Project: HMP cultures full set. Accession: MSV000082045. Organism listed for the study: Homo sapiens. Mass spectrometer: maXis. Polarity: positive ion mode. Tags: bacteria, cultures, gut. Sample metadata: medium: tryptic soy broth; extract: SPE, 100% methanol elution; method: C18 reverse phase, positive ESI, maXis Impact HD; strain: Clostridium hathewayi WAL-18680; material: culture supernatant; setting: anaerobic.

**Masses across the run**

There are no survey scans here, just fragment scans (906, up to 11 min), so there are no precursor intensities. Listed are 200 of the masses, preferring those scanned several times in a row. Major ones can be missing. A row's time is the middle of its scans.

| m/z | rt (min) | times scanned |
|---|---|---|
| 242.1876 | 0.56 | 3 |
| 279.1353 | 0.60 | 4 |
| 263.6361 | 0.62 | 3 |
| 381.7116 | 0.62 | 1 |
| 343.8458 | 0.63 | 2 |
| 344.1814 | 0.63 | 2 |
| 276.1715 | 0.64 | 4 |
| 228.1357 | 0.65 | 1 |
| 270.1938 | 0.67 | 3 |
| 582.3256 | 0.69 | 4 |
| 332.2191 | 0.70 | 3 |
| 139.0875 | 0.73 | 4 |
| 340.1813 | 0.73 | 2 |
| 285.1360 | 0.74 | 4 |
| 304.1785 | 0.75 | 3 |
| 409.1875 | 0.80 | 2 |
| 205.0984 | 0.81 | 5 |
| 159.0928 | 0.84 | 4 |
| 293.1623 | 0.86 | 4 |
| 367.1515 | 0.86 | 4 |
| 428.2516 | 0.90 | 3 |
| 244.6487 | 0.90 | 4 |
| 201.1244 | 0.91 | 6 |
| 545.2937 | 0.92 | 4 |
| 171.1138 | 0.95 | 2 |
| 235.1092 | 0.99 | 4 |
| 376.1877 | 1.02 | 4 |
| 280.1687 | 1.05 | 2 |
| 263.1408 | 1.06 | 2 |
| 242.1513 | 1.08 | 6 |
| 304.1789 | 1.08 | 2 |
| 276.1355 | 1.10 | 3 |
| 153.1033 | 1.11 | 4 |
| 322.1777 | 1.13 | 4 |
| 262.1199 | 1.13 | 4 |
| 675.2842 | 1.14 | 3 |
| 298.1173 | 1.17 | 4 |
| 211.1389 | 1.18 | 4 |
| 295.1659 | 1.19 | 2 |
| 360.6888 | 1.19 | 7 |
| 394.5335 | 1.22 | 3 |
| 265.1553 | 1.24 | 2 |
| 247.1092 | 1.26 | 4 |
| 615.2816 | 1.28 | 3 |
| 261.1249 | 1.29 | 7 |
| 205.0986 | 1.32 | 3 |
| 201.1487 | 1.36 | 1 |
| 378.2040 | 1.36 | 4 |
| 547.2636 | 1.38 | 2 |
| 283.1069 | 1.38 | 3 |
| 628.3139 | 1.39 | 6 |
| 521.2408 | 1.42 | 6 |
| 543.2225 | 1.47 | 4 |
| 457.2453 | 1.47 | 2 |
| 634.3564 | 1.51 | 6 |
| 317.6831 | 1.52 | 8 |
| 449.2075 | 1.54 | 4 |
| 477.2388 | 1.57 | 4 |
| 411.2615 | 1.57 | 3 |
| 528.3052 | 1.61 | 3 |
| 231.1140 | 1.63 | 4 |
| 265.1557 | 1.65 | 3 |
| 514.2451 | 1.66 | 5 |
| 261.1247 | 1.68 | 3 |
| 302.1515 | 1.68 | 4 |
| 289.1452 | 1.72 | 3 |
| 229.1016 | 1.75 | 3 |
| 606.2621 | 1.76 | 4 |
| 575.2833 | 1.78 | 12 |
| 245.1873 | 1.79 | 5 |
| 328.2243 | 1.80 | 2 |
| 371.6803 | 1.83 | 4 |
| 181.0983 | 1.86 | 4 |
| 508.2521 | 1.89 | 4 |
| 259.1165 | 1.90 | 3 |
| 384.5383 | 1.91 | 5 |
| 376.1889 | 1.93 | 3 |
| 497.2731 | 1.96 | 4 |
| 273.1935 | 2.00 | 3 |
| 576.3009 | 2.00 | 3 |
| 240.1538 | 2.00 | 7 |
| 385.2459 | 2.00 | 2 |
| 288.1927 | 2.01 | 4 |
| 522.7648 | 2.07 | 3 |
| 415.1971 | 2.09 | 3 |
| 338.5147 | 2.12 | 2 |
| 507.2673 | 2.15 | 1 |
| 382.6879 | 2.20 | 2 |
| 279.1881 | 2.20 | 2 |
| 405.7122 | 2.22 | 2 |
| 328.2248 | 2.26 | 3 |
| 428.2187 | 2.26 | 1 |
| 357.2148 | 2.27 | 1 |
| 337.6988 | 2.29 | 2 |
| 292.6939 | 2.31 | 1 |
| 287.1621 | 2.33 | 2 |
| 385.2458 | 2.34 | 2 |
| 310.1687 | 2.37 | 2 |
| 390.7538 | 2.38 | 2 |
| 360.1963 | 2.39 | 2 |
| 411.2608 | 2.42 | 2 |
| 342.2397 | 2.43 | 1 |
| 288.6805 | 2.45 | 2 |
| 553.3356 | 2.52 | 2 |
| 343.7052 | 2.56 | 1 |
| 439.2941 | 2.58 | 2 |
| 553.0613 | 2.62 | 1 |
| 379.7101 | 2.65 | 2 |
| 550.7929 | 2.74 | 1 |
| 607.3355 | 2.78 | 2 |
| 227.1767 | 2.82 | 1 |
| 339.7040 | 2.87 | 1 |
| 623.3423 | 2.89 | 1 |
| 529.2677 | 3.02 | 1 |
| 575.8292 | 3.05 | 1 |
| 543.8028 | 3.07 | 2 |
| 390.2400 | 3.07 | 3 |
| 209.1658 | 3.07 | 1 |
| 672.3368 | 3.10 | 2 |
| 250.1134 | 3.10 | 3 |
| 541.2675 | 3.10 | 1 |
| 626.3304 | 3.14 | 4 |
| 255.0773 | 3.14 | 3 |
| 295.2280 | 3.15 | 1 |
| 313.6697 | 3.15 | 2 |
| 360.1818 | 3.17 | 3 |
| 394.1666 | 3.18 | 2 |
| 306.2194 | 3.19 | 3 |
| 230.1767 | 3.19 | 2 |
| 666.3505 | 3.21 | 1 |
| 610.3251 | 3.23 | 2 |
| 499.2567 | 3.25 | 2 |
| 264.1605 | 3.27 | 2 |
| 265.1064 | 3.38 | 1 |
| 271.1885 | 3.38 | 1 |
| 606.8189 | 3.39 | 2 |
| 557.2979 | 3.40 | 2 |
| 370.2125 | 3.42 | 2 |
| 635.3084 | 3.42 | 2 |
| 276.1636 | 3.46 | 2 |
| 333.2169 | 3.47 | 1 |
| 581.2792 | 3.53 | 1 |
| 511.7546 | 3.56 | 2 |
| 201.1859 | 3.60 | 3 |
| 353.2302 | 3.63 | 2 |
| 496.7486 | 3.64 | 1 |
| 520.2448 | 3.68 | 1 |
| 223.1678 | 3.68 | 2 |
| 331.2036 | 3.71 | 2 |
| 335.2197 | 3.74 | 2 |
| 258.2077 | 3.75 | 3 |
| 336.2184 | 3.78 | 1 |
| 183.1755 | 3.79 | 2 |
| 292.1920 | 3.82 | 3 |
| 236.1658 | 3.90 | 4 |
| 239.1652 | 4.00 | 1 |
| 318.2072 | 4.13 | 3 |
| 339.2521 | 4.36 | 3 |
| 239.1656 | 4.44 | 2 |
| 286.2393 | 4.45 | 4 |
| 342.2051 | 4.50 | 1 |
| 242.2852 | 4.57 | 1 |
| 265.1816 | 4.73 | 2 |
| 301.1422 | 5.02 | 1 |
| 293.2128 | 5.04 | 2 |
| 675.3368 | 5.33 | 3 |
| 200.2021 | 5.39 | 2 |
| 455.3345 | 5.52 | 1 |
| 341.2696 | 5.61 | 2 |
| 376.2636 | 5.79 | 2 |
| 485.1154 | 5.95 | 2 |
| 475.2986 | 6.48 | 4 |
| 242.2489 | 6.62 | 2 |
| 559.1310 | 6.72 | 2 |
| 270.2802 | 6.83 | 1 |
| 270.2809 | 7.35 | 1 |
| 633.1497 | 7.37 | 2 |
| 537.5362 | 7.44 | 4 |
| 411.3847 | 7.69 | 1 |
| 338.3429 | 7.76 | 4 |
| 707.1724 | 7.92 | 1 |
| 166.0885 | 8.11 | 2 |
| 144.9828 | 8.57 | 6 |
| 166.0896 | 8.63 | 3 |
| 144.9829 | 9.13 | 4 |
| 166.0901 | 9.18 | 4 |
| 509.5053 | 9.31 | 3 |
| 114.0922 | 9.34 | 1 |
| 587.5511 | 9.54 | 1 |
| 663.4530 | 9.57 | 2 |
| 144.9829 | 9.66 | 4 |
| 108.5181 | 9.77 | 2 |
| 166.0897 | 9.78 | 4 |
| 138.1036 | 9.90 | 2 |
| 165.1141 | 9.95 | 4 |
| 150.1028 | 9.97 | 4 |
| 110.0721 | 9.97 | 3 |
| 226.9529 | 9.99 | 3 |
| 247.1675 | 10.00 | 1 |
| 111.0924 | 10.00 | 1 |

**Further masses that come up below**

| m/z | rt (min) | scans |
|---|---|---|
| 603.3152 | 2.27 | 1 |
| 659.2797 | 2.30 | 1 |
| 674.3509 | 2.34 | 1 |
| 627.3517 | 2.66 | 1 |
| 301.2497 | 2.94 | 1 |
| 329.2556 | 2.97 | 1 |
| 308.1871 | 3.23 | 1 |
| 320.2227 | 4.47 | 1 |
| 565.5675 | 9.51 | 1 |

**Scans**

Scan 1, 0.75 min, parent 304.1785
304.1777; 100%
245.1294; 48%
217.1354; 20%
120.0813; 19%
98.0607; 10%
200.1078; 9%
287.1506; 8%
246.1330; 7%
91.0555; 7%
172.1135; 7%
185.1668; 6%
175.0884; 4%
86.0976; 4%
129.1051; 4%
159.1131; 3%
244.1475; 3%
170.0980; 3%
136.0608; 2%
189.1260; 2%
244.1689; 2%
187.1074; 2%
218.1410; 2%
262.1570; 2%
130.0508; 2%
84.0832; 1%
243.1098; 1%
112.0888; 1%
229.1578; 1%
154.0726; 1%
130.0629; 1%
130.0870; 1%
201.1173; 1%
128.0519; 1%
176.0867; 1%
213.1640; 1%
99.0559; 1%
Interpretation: [M+H]+ of C15H21N5O2; probably N=C(N)NCCCC1NC(=O)C(Cc2ccccc2)NC1=O or a near isomer. Estimated probability 0.73.
Assigned peaks:
304.1777: C15H22N5O2+ precursor
287.1506: C15H19N4O2+ loss of NH3
245.1294: C14H17N2O2+ loss of CH5N3
217.1354: C13H17N2O+ loss of C2H5N3O
200.1078: C13H14NO+
175.0884: C10H11N2O+
172.1135: C12H14N+
170.0980: C12H12N+
159.1131: C7H15N2O2+
120.0813: C8H10N+
98.0607: C5H8NO+
91.0555: C7H7+
86.0976: C5H12N+

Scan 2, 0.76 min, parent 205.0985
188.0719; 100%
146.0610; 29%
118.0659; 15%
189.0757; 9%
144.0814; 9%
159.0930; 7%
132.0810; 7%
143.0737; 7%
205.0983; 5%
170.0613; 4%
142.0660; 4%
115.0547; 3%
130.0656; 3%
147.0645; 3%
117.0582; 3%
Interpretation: Tryptophan, C11H12N2O2, [M+H]+, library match (level 2). SMILES NC(Cc1c[nH]c2ccccc12)C(=O)O Ambiguous: O=C(O)CNCc1c[nH]c2ccccc12 fits too.
Assigned peaks:
205.0983: C11H13N2O2+ precursor
188.0719: C11H10NO2+ loss of NH3
170.0613: C11H8NO+ loss of H2O + NH3
159.0930: C10H11N2+ loss of CH2O2
146.0610: C9H8NO+ loss of C2H5NO
144.0814: C10H10N+ loss of CH3NO2
142.0660: C10H8N+ loss of CH5NO2
132.0810: C9H10N+ loss of C2H3NO2
130.0656: C9H8N+ loss of C2H5NO2
118.0659: C8H8N+ loss of C3H5NO2
115.0547: C9H7+ loss of C2H6N2O2

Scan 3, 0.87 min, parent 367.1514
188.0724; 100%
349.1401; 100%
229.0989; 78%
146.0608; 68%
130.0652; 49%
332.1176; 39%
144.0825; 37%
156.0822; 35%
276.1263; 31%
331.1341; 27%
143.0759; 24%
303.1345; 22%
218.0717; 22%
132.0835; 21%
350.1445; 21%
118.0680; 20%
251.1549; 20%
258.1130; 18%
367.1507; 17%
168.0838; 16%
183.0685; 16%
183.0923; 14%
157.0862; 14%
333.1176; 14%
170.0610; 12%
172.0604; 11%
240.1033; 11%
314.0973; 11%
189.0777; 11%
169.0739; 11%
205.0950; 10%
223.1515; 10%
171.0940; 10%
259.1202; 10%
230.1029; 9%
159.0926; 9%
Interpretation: [M+H]+ of C17H22N2O7; probably 1-beta-D-Glucopyranosyl-L-tryptophan, NC(Cc1cn(C2OC(CO)C(O)C(O)C2O)c2ccccc12)C(=O)O or a near isomer. Estimated probability 0.82.
Assigned peaks:
367.1507: C17H23N2O7+ precursor
349.1401: C17H21N2O6+ loss of H2O
303.1345: C16H19N2O4+ loss of CH2O2 + H2O
259.1202: C12H19O6+
258.1130: C15H16NO3+
240.1033: C15H14NO2+
229.0989: C13H13N2O2+
188.0724: C11H10NO2+
183.0923: C12H11N2+
183.0685: C12H9NO+•
172.0604: C7H10NO4+
170.0610: C11H8NO+
169.0739: C8H11NO3+•
159.0926: C10H11N2+
156.0822: C11H10N+
146.0608: C9H8NO+
130.0652: C9H8N+

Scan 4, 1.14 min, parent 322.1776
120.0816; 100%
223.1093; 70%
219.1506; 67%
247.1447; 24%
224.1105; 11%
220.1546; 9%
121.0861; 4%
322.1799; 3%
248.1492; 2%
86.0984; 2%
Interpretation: [M+H]+ of C16H23N3O4; probably Val-Phe-Gly, CC(C)C(N)C(=O)NC(Cc1ccccc1)C(=O)NCC(=O)O or a near isomer. Estimated probability 0.79.
Assigned peaks:
322.1799: C16H24N3O4+ precursor
247.1447: C14H19N2O2+ loss of C2H5NO2
223.1093: C11H15N2O3+ loss of C5H9NO
219.1506: C13H19N2O+
120.0816: C8H10N+

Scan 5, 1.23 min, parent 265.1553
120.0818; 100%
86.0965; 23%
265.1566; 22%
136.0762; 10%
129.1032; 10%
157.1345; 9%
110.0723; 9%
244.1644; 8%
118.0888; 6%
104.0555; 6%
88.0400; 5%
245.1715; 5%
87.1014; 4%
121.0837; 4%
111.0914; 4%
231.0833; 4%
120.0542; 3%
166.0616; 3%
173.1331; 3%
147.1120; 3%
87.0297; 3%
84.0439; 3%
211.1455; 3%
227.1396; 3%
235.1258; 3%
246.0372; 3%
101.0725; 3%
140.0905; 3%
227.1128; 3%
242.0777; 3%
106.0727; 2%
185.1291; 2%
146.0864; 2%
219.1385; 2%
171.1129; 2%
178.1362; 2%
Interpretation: [M+H]+ of C14H20N2O3; probably Phenylalanylvaline, CC(C)C(NC(=O)C(N)Cc1ccccc1)C(=O)O or a near isomer. Estimated probability 0.87.
Assigned peaks:
265.1566: C14H21N2O3+ precursor
157.1345: C8H17N2O+
136.0762: C8H10NO+
129.1032: C6H13N2O+
120.0818: C8H10N+
88.0400: C3H6NO2+
86.0965: C5H12N+

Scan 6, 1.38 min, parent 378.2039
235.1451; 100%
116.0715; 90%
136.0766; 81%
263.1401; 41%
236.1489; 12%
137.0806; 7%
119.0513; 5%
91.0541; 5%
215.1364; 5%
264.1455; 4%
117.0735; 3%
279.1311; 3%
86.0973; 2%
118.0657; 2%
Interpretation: [M+H]+ of C19H27N3O5; probably Tyr-Val-Pro, CC(C)C(NC(=O)C(N)Cc1ccc(O)cc1)C(=O)N1CCCC1C(=O)O or a near isomer. Estimated probability 0.70. Likely class: Carboxylic acids and derivatives.
Assigned peaks:
263.1401: C14H19N2O3+
235.1451: C13H19N2O2+
136.0766: C8H10NO+
116.0715: C5H10NO2+
91.0541: C7H7+

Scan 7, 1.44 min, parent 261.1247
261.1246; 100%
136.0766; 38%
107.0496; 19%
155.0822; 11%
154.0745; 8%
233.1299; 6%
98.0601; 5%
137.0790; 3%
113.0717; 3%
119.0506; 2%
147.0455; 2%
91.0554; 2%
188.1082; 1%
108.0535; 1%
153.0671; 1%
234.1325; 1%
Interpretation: Putatively cyclo(tyrosyl-prolyl) (C14H16N2O3, [M+H]+): O=C1C(Cc2ccc(O)cc2)N=C(O)C2CCCN12 Stereochemistry is not determined.
Assigned peaks:
261.1246: C14H17N2O3+ precursor
233.1299: C13H17N2O2+ loss of CO
188.1082: C12H14NO+ loss of C2H3NO2
155.0822: C7H11N2O2+
154.0745: C7H10N2O2+•
153.0671: C7H9N2O2+
147.0455: C9H7O2+
136.0766: C8H10NO+ tyrosine immonium
119.0506: C8H7O+
113.0717: C5H9N2O+
107.0496: C7H7O+ hydroxybenzyl
98.0601: C5H8NO+
91.0554: C7H7+ benzyl/tropylium

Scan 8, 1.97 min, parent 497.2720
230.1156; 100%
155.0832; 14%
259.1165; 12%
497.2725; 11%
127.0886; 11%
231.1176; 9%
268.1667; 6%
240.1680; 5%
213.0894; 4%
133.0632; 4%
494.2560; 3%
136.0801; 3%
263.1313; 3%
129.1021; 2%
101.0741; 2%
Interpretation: Tentatively CCC(C)C(NC(=O)C1CCCN1C(=O)CN)C(=O)N1CCCC1C(=O)NC(CC(N)=O)C(=O)O or a related isomer (C22H36N6O7, [M+H]+). Estimated probability 0.52.
Assigned peaks:
497.2725: C22H37N6O7+ precursor
268.1667: C13H22N3O3+
259.1165: C8H15N6O4+
240.1680: C7H22N5O4+
230.1156: C9H16N3O4+
213.0894: C10H9N6+
155.0832: C7H11N2O2+

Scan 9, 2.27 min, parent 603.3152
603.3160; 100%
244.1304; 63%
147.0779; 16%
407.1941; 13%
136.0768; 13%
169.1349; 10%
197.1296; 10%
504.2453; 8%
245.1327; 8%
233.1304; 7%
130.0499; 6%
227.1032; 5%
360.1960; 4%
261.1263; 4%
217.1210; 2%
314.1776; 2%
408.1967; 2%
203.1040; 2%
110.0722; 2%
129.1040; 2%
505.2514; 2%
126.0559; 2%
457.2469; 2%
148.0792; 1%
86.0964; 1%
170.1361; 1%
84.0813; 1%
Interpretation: [M+H]+ of C29H42N6O8; probably CC(C)C(N)C(=O)N1CCCC1C(=O)NC(Cc1ccc(O)cc1)C(=O)N1CCCC1C(=O)NC(CCC(N)=O)C(=O)O or a near isomer. Estimated probability 0.76.
Assigned peaks:
603.3160: C29H43N6O8+ precursor
504.2453: C24H34N5O7+ loss of C5H9NO
407.1941: C19H27N4O6+
244.1304: C10H18N3O4+
233.1304: C13H17N2O2+
227.1032: C10H15N2O4+
197.1296: C10H17N2O2+
169.1349: C9H17N2O+
147.0779: C5H11N2O3+
136.0768: C8H10NO+
130.0499: C5H8NO3+

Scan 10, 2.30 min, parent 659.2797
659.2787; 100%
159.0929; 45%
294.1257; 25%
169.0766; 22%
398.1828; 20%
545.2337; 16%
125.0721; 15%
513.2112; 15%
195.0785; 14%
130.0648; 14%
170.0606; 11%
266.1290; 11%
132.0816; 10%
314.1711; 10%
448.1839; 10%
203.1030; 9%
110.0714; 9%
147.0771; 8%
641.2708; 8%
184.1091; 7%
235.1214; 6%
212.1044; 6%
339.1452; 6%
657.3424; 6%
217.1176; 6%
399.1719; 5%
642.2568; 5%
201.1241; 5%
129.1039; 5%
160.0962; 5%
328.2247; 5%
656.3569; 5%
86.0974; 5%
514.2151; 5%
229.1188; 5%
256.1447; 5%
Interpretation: [M+H]+ of C29H38N8O10; probably NC(=O)CCC(NC(=O)C(CC(=O)O)NC(=O)C(Cc1c[nH]c2ccccc12)NC(=O)C1CCCN1C(=O)C(N)CC(N)=O)C(=O)O or a near isomer. Estimated probability 0.72.
Assigned peaks:
659.2787: C29H39N8O10+ precursor
642.2568: C29H36N7O10+ loss of NH3
641.2708: C29H37N8O9+ loss of H2O
545.2337: C20H33N8O10+
513.2112: C24H29N6O7+
448.1839: C20H26N5O7+
399.1719: C25H23N2O3+
294.1257: C17H16N3O2+
229.1188: C10H17N2O4+
212.1044: C9H14N3O3+
203.1030: C8H15N2O4+
201.1241: C9H17N2O3+
184.1091: C8H14N3O2+
170.0606: C11H8NO+
169.0766: C11H9N2+
159.0929: C10H11N2+
147.0771: C5H11N2O3+
132.0816: C9H10N+
125.0721: C6H9N2O+
110.0714: C5H8N3+
86.0974: C5H12N+

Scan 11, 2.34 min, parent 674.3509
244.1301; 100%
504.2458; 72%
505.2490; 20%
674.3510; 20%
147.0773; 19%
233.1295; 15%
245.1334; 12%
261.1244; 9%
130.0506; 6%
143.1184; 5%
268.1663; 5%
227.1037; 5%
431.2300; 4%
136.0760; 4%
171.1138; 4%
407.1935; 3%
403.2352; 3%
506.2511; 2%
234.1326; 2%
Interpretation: Tentatively CC(N)C(=O)NC(C(=O)N1CCCC1C(=O)NC(Cc1ccc(O)cc1)C(=O)N1CCCC1C(=O)NC(CCC(N)=O)C(=O)O)C(C)C or a related isomer (C32H47N7O9, [M+H]+). Estimated probability 0.51.
Assigned peaks:
674.3510: C32H48N7O9+ precursor
268.1663: C13H22N3O3+
261.1244: C14H17N2O3+
244.1301: C10H18N3O4+
233.1295: C13H17N2O2+
227.1037: C10H15N2O4+
147.0773: C5H11N2O3+
143.1184: C7H15N2O+
130.0506: C5H8NO3+

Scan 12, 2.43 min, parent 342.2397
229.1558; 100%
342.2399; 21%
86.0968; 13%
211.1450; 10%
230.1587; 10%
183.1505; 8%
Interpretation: Putatively diprotin A (C17H31N3O4, [M+H]+): CCC(C)C(N)C(=O)N1CCCC1C(=O)NC(C(=O)O)C(C)CC Regioisomers cannot be ruled out by MS2.
Assigned peaks:
342.2399: C17H32N3O4+ precursor
229.1558: C11H21N2O3+
211.1450: C11H19N2O2+
183.1505: C10H19N2O+
86.0968: C5H12N+

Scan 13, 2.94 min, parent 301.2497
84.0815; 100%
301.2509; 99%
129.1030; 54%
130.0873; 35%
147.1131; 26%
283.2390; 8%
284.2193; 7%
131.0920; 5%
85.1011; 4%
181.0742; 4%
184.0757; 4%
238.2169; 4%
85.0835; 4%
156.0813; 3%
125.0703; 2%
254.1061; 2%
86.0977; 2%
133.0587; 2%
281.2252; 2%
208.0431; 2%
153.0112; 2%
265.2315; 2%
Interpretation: [M+H]+ of C16H32N2O3; best candidate, uncertain: Lys-C10:0, CCCCCCCCCC(=O)NC(CCCCN)C(=O)O. Estimated probability 0.64.
Ranked candidates for C16H32N2O3 [M+H]+:
Lys-C10:0, CCCCCCCCCC(=O)NC(CCCCN)C(=O)O (64%)
other (36%)
Assigned peaks:
301.2509: C16H33N2O3+ precursor
283.2390: C16H31N2O2+ loss of H2O
147.1131: C6H15N2O2+
130.0873: C6H12NO2+
129.1030: C6H13N2O+
85.1011: C6H13+
84.0815: C5H10N+

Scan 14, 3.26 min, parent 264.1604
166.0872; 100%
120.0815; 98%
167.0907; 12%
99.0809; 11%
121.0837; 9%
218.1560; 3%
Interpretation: [M+H]+ of Phe-C6:0 (C15H21NO3); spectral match. c1ccccc1CC(NC(=O)CCCCC)C(=O)O.
Assigned peaks:
218.1560: C14H20NO+ loss of CH2O2
166.0872: C9H12NO2+ loss of C6H10O
120.0815: C8H10N+ phenylalanine immonium
99.0809: C6H11O+

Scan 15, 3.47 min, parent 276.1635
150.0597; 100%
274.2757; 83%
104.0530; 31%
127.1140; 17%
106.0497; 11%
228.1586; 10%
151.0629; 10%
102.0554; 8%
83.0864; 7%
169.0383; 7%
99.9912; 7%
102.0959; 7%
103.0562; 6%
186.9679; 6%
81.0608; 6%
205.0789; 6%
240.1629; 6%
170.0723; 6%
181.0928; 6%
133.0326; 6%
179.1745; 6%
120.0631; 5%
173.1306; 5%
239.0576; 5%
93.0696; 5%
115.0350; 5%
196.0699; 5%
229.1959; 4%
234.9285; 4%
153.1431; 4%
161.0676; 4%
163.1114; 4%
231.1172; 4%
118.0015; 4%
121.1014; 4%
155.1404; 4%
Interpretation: Likely Met-C8:0, CCCCCCCC(=O)NC(CCSC)C(=O)O (C13H25NO3S, [M+H]+). Estimated probability 0.79.
Ranked candidates for C13H25NO3S [M+H]+:
Met-C8:0, CCCCCCCC(=O)NC(CCSC)C(=O)O (79%)
other (21%)
Assigned peaks:
150.0597: C5H12NO2S+
133.0326: C5H9O2S+
121.1014: C9H13+
106.0497: C3H8NO3+
104.0530: C4H10NS+
102.0554: C4H8NO2+
93.0696: C7H9+
83.0864: C6H11+

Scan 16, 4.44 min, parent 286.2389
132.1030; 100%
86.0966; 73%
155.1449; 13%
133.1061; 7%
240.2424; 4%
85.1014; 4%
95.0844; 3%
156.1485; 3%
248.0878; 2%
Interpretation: [M+H]+, C16H31NO3, CCCCCCCCCC(=O)NC(CC(C)C)C(=O)O, Leu-C10:0 [level 2] Stereochemistry is not determined.
Assigned peaks:
132.1030: C6H14NO2+
86.0966: C5H12N+
85.1014: C6H13+

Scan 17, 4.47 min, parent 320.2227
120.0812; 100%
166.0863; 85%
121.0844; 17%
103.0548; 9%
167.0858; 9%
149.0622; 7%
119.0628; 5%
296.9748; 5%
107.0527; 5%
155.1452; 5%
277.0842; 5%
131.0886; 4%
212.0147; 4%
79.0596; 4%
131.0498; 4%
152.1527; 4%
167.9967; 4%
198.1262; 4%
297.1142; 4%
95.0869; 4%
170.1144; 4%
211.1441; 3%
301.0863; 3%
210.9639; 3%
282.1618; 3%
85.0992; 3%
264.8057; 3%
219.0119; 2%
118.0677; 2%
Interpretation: Tentatively Phe-C10:0, CCCCCCCCCC(=O)NC(Cc1ccccc1)C(=O)O or a related isomer (C19H29NO3, [M+H]+). A better scan would help confirm this. Estimated probability 0.54.
Ranked candidates for C19H29NO3 [M+H]+:
Phe-C10:0, CCCCCCCCCC(=O)NC(Cc1ccccc1)C(=O)O (33%)
2-(3,7-dimethyloctanoylamino)-3-phenylpropanoic acid, CC(C)CCCC(C)CC(=O)NC(Cc1ccccc1)C(=O)O (4%)
other (63%)
Assigned peaks:
167.0858: C13H11+
166.0863: C9H12NO2+
120.0812: C8H10N+
103.0548: C8H7+

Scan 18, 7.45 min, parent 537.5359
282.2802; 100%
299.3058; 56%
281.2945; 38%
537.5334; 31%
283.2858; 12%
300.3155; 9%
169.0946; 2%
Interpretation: Tentatively N-[2-(hexadecanoylamino)ethyl]hexadecanamide, CCCCCCCCCCCCCCCC(=O)NCCNC(=O)CCCCCCCCCCCCCCC or a related isomer (C34H68N2O2, [M+H]+). Estimated probability 0.67. Likely class: Fatty Acyls.
Assigned peaks:
537.5334: C34H69N2O2+ precursor
299.3058: C18H39N2O+
282.2802: C18H36NO+

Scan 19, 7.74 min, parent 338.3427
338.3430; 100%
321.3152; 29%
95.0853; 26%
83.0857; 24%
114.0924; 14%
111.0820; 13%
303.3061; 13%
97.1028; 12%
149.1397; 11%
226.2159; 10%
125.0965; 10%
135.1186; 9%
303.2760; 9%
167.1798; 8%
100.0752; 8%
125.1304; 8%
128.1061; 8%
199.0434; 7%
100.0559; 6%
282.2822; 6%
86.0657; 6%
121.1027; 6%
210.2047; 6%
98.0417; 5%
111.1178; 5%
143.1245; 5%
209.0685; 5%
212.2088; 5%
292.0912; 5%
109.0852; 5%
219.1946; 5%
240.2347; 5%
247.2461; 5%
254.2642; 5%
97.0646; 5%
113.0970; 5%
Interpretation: Probably FA 22:1 amide, C22H43NO, as [M+H]+.

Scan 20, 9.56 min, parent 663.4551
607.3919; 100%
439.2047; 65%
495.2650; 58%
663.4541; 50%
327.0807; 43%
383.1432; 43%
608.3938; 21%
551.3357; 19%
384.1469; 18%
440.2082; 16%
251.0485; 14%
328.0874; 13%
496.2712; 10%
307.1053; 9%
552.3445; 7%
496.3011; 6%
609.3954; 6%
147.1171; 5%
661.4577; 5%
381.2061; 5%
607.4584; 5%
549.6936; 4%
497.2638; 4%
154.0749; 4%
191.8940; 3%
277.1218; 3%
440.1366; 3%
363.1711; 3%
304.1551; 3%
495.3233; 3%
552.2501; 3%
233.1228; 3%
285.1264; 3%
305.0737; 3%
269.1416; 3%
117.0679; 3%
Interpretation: Likely Tris(2,4-di-tert-butylphenyl)phosphate, CC(C)(C)c1ccc(OP(=O)(Oc2ccc(C(C)(C)C)cc2C(C)(C)C)Oc2ccc(C(C)(C)C)cc2C(C)(C)C)c(C(C)(C)C)c1 (C42H63O4P, [M+H]+). Estimated probability 0.81. Likely class: Organic phosphoric acids and derivatives.
Ranked candidates for C42H63O4P [M+H]+:
Tris(2,4-di-tert-butylphenyl)phosphate, CC(C)(C)c1ccc(OP(=O)(Oc2ccc(C(C)(C)C)cc2C(C)(C)C)Oc2ccc(C(C)(C)C)cc2C(C)(C)C)c(C(C)(C)C)c1 (81%)
other (19%)
Assigned peaks:
663.4541: C42H64O4P+ precursor
607.3919: C38H56O4P+ loss of C4H8
439.2047: C26H32O4P+
383.1432: C22H24O4P+
328.0874: C18H17O4P+•
251.0485: C12H12O4P+
147.1171: C11H15+

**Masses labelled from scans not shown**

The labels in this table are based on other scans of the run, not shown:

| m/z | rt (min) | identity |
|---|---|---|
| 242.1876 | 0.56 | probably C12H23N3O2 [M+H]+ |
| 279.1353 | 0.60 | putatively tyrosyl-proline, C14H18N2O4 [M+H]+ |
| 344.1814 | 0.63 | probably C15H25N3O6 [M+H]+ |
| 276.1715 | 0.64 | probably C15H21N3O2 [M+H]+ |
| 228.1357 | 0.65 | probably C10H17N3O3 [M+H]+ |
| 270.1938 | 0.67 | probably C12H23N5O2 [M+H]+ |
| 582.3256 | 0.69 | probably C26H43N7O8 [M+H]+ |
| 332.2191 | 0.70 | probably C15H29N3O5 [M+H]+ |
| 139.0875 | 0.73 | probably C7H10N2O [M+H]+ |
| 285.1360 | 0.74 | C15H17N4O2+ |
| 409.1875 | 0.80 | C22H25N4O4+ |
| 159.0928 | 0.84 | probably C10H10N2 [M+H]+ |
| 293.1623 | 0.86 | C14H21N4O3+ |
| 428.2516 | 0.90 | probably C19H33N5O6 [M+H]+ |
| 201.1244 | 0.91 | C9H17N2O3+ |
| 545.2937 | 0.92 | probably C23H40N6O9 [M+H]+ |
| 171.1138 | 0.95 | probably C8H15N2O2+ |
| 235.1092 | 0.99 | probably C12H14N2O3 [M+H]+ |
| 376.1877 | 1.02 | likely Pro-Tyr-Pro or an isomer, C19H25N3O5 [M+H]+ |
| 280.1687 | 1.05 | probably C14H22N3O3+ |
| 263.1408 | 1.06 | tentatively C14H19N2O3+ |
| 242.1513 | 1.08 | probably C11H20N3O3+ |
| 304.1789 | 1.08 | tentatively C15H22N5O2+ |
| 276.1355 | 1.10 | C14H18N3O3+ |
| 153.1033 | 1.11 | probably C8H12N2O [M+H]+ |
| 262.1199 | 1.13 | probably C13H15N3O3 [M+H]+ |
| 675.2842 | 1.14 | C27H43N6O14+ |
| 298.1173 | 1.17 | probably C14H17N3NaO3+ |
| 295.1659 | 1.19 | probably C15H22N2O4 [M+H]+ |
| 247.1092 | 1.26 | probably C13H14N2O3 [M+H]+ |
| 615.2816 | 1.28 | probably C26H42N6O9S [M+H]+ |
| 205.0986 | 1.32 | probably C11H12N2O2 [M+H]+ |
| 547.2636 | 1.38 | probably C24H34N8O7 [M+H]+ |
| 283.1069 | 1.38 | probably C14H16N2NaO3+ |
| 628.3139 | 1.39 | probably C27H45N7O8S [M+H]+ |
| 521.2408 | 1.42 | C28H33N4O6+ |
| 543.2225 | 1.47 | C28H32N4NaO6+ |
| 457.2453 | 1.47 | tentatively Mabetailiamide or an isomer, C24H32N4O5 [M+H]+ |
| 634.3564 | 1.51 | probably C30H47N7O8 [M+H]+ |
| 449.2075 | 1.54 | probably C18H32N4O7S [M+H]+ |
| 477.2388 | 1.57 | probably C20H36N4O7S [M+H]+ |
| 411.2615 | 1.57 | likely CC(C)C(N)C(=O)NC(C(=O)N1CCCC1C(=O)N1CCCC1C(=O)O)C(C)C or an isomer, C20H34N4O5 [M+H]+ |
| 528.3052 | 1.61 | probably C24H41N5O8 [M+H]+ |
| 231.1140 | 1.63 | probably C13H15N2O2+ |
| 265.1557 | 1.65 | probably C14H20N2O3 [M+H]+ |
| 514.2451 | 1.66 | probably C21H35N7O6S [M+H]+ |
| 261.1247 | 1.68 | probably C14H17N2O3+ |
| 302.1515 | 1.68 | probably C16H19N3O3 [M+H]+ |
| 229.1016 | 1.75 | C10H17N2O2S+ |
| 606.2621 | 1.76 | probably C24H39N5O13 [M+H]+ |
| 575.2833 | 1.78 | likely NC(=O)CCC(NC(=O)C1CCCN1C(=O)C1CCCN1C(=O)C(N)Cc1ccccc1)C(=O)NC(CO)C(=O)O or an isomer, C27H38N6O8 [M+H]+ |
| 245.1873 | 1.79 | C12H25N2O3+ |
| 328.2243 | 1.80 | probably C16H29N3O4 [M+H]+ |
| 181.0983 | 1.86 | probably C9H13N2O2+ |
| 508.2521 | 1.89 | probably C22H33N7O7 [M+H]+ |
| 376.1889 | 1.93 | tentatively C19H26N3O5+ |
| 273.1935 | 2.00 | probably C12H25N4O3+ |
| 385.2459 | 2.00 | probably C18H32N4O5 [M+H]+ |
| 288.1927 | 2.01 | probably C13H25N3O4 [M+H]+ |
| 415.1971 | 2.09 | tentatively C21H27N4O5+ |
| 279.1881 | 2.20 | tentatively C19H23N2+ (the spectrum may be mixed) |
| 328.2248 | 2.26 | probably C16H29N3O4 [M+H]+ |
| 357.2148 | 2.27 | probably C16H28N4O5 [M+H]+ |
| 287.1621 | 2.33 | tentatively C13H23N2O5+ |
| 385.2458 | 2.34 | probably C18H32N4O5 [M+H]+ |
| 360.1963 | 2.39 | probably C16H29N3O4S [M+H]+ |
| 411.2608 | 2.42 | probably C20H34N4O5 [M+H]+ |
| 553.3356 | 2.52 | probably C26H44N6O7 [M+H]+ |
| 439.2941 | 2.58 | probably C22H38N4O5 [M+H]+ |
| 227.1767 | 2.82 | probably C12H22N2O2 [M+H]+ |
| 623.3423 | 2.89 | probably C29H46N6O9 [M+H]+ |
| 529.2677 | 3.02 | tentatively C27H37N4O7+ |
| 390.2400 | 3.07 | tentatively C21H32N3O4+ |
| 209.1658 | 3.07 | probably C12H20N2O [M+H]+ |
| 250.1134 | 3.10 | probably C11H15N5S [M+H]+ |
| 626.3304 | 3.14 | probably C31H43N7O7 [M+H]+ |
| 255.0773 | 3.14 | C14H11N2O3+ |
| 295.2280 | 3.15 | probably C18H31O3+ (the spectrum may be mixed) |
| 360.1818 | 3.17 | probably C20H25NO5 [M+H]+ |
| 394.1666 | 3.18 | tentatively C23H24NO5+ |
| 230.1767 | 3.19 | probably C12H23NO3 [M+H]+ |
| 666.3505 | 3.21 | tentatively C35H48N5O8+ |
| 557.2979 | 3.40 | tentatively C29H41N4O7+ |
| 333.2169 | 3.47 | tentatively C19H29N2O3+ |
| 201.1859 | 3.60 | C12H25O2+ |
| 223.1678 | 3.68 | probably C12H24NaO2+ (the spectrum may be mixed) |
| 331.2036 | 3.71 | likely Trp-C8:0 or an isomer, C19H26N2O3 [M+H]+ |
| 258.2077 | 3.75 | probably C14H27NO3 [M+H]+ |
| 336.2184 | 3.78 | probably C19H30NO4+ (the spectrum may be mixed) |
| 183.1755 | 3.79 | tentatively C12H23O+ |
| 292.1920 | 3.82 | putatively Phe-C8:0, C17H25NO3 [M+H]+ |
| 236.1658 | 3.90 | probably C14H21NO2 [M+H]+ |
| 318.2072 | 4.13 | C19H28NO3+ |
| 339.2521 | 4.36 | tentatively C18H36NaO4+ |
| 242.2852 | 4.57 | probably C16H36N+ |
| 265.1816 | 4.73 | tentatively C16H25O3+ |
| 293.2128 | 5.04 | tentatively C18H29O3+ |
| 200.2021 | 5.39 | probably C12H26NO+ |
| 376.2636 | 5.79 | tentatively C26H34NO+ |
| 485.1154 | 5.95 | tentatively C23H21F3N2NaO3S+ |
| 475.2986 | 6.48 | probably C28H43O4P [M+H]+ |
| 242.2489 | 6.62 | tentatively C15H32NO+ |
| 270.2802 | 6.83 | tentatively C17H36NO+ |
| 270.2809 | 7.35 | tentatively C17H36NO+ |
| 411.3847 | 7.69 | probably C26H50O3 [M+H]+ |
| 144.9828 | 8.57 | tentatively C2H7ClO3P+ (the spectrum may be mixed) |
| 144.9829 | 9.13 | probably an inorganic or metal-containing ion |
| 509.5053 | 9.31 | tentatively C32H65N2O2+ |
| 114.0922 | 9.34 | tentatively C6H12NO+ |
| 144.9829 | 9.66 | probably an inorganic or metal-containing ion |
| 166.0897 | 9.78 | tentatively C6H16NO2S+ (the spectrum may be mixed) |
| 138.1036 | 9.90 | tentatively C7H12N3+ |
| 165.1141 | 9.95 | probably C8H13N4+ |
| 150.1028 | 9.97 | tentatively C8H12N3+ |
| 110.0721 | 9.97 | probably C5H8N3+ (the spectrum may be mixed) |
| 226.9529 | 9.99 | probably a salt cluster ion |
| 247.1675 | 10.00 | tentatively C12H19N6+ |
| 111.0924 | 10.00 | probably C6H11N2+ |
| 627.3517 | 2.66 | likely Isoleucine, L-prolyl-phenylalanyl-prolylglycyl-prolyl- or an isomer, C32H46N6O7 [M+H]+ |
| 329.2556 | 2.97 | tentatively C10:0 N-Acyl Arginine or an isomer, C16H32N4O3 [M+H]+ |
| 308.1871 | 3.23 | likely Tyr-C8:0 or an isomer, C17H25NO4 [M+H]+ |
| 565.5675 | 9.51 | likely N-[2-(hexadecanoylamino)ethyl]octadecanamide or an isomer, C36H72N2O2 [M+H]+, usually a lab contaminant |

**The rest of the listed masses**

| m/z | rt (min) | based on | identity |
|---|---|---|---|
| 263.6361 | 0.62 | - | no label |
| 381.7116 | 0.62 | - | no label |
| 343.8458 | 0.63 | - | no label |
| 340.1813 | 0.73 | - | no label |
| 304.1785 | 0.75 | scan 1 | likely N=C(N)NCCCC1NC(=O)C(Cc2ccccc2)NC1=O or an isomer, C15H21N5O2 [M+H]+ |
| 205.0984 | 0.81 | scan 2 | putatively Tryptophan or an isomer, C11H12N2O2 [M+H]+ |
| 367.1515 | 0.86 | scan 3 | likely 1-beta-D-Glucopyranosyl-L-tryptophan or an isomer, C17H22N2O7 [M+H]+ |
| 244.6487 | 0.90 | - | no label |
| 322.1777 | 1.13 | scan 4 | likely Val-Phe-Gly or an isomer, C16H23N3O4 [M+H]+ |
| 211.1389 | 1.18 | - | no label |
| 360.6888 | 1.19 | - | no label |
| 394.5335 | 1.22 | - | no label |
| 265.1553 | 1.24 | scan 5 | likely Phenylalanylvaline or an isomer, C14H20N2O3 [M+H]+ |
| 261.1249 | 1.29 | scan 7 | putatively cyclo(tyrosyl-prolyl), C14H16N2O3 [M+H]+ |
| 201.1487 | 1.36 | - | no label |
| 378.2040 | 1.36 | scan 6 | likely Tyr-Val-Pro or an isomer, C19H27N3O5 [M+H]+ |
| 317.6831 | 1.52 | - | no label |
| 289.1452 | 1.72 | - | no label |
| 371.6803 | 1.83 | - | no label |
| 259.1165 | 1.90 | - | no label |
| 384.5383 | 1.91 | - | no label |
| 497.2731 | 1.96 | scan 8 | tentatively CCC(C)C(NC(=O)C1CCCN1C(=O)CN)C(=O)N1CCCC1C(=O)NC(CC(N)=O)C(=O)O or an isomer, C22H36N6O7 [M+H]+ |
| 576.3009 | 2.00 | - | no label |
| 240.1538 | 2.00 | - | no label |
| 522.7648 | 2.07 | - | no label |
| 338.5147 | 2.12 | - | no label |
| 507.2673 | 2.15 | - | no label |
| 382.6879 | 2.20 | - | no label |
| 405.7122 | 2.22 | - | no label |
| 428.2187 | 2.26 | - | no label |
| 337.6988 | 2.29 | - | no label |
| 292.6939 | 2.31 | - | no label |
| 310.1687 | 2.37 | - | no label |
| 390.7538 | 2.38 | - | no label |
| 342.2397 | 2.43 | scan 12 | putatively diprotin A or an isomer, C17H31N3O4 [M+H]+ |
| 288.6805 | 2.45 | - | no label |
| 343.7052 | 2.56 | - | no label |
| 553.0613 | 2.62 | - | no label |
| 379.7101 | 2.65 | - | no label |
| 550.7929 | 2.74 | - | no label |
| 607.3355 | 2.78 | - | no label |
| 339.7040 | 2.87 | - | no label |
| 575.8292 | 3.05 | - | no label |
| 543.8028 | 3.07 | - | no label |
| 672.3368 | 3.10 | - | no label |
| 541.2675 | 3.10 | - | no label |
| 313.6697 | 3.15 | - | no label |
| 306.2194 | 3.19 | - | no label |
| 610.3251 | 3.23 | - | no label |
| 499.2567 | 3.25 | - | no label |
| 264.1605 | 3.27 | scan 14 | putatively Phe-C6:0, C15H21NO3 [M+H]+ |
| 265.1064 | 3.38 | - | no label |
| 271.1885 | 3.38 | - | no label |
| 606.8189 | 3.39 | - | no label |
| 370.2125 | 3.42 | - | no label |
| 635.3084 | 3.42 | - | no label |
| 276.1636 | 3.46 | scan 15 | likely Met-C8:0, C13H25NO3S [M+H]+ |
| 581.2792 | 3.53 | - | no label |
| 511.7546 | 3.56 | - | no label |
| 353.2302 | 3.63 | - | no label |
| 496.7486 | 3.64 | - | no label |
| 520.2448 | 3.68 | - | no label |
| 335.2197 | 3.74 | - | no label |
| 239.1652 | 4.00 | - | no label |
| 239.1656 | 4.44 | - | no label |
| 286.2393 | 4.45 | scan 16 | putatively Leu-C10:0 or an isomer, C16H31NO3 [M+H]+ |
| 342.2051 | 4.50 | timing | probably [M+Na]+ of the molecule that gives 320.2227 (tentatively Phe-C10:0 or an isomer) |
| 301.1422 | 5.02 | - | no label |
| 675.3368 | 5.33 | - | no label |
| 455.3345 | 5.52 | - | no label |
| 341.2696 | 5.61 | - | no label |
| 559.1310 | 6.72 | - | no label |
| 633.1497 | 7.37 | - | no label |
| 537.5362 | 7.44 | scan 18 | tentatively N-[2-(hexadecanoylamino)ethyl]hexadecanamide or an isomer, C34H68N2O2 [M+H]+, usually a lab contaminant |
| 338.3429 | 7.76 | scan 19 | likely FA 22:1 amide, C22H43NO [M+H]+, usually a lab contaminant |
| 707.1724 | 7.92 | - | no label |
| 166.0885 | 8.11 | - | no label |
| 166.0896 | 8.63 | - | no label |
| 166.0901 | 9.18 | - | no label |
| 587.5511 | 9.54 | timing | probably [M+Na]+ of the molecule that gives 565.5675 (likely N-[2-(hexadecanoylamino)ethyl]octadecanamide or an isomer), usually a lab contaminant |
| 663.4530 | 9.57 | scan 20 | likely Tris(2,4-di-tert-butylphenyl)phosphate, C42H63O4P [M+H]+, usually a lab contaminant |
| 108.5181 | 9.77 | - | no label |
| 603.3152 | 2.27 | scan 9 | likely CC(C)C(N)C(=O)N1CCCC1C(=O)NC(Cc1ccc(O)cc1)C(=O)N1CCCC1C(=O)NC(CCC(N)=O)C(=O)O or an isomer, C29H42N6O8 [M+H]+ |
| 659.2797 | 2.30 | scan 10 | likely NC(=O)CCC(NC(=O)C(CC(=O)O)NC(=O)C(Cc1c[nH]c2ccccc12)NC(=O)C1CCCN1C(=O)C(N)CC(N)=O)C(=O)O or an isomer, C29H38N8O10 [M+H]+ |
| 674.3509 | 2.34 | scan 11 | tentatively CC(N)C(=O)NC(C(=O)N1CCCC1C(=O)NC(Cc1ccc(O)cc1)C(=O)N1CCCC1C(=O)NC(CCC(N)=O)C(=O)O)C(C)C or an isomer, C32H47N7O9 [M+H]+ |
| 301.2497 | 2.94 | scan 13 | tentatively Lys-C10:0, C16H32N2O3 [M+H]+ |
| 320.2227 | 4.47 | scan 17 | tentatively Phe-C10:0 or an isomer, C19H29NO3 [M+H]+ |

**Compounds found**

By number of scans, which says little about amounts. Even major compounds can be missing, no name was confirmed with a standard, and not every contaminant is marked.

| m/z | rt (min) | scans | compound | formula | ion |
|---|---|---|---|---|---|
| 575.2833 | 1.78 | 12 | likely NC(=O)CCC(NC(=O)C1CCCN1C(=O)C1CCCN1C(=O)C(N)Cc1ccccc1)C(=O)NC(CO)C(=O)O or an isomer | C27H38N6O8 | [M+H]+ |
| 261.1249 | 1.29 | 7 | putatively cyclo(tyrosyl-prolyl) | C14H16N2O3 | [M+H]+ |
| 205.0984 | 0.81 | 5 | putatively Tryptophan or an isomer | C11H12N2O2 | [M+H]+ |
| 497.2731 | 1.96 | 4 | tentatively CCC(C)C(NC(=O)C1CCCN1C(=O)CN)C(=O)N1CCCC1C(=O)NC(CC(N)=O)C(=O)O or an isomer | C22H36N6O7 | [M+H]+ |
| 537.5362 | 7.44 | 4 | tentatively N-[2-(hexadecanoylamino)ethyl]hexadecanamide or an isomer, usually a lab contaminant | C34H68N2O2 | [M+H]+ |
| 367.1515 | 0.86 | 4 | likely 1-beta-D-Glucopyranosyl-L-tryptophan or an isomer | C17H22N2O7 | [M+H]+ |
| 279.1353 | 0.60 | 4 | putatively tyrosyl-proline | C14H18N2O4 | [M+H]+ |
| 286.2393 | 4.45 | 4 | putatively Leu-C10:0 or an isomer | C16H31NO3 | [M+H]+ |
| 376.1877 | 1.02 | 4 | likely Pro-Tyr-Pro or an isomer | C19H25N3O5 | [M+H]+ |
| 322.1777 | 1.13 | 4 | likely Val-Phe-Gly or an isomer | C16H23N3O4 | [M+H]+ |
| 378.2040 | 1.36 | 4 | likely Tyr-Val-Pro or an isomer | C19H27N3O5 | [M+H]+ |
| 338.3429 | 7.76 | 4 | likely FA 22:1 amide, usually a lab contaminant | C22H43NO | [M+H]+ |
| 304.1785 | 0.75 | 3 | likely N=C(N)NCCCC1NC(=O)C(Cc2ccccc2)NC1=O or an isomer | C15H21N5O2 | [M+H]+ |
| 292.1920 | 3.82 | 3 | putatively Phe-C8:0 | C17H25NO3 | [M+H]+ |
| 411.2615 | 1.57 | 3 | likely CC(C)C(N)C(=O)NC(C(=O)N1CCCC1C(=O)N1CCCC1C(=O)O)C(C)C or an isomer | C20H34N4O5 | [M+H]+ |
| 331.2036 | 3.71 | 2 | likely Trp-C8:0 or an isomer | C19H26N2O3 | [M+H]+ |
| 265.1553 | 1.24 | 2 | likely Phenylalanylvaline or an isomer | C14H20N2O3 | [M+H]+ |
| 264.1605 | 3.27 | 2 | putatively Phe-C6:0 | C15H21NO3 | [M+H]+ |
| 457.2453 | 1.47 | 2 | tentatively Mabetailiamide or an isomer | C24H32N4O5 | [M+H]+ |
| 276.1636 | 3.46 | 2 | likely Met-C8:0 | C13H25NO3S | [M+H]+ |
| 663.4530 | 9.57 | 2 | likely Tris(2,4-di-tert-butylphenyl)phosphate, usually a lab contaminant | C42H63O4P | [M+H]+ |
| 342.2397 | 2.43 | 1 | putatively diprotin A or an isomer | C17H31N3O4 | [M+H]+ |
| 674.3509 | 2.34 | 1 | tentatively CC(N)C(=O)NC(C(=O)N1CCCC1C(=O)NC(Cc1ccc(O)cc1)C(=O)N1CCCC1C(=O)NC(CCC(N)=O)C(=O)O)C(C)C or an isomer | C32H47N7O9 | [M+H]+ |
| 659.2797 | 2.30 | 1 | likely NC(=O)CCC(NC(=O)C(CC(=O)O)NC(=O)C(Cc1c[nH]c2ccccc12)NC(=O)C1CCCN1C(=O)C(N)CC(N)=O)C(=O)O or an isomer | C29H38N8O10 | [M+H]+ |
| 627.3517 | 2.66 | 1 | likely Isoleucine, L-prolyl-phenylalanyl-prolylglycyl-prolyl- or an isomer | C32H46N6O7 | [M+H]+ |
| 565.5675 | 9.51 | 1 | likely N-[2-(hexadecanoylamino)ethyl]octadecanamide or an isomer, usually a lab contaminant | C36H72N2O2 | [M+H]+ |
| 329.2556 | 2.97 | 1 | tentatively C10:0 N-Acyl Arginine or an isomer | C16H32N4O3 | [M+H]+ |
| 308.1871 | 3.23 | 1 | likely Tyr-C8:0 or an isomer | C17H25NO4 | [M+H]+ |
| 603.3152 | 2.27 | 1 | likely CC(C)C(N)C(=O)N1CCCC1C(=O)NC(Cc1ccc(O)cc1)C(=O)N1CCCC1C(=O)NC(CCC(N)=O)C(=O)O or an isomer | C29H42N6O8 | [M+H]+ |
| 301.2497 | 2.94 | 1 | tentatively Lys-C10:0 | C16H32N2O3 | [M+H]+ |
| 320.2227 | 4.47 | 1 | tentatively Phe-C10:0 or an isomer | C19H29NO3 | [M+H]+ |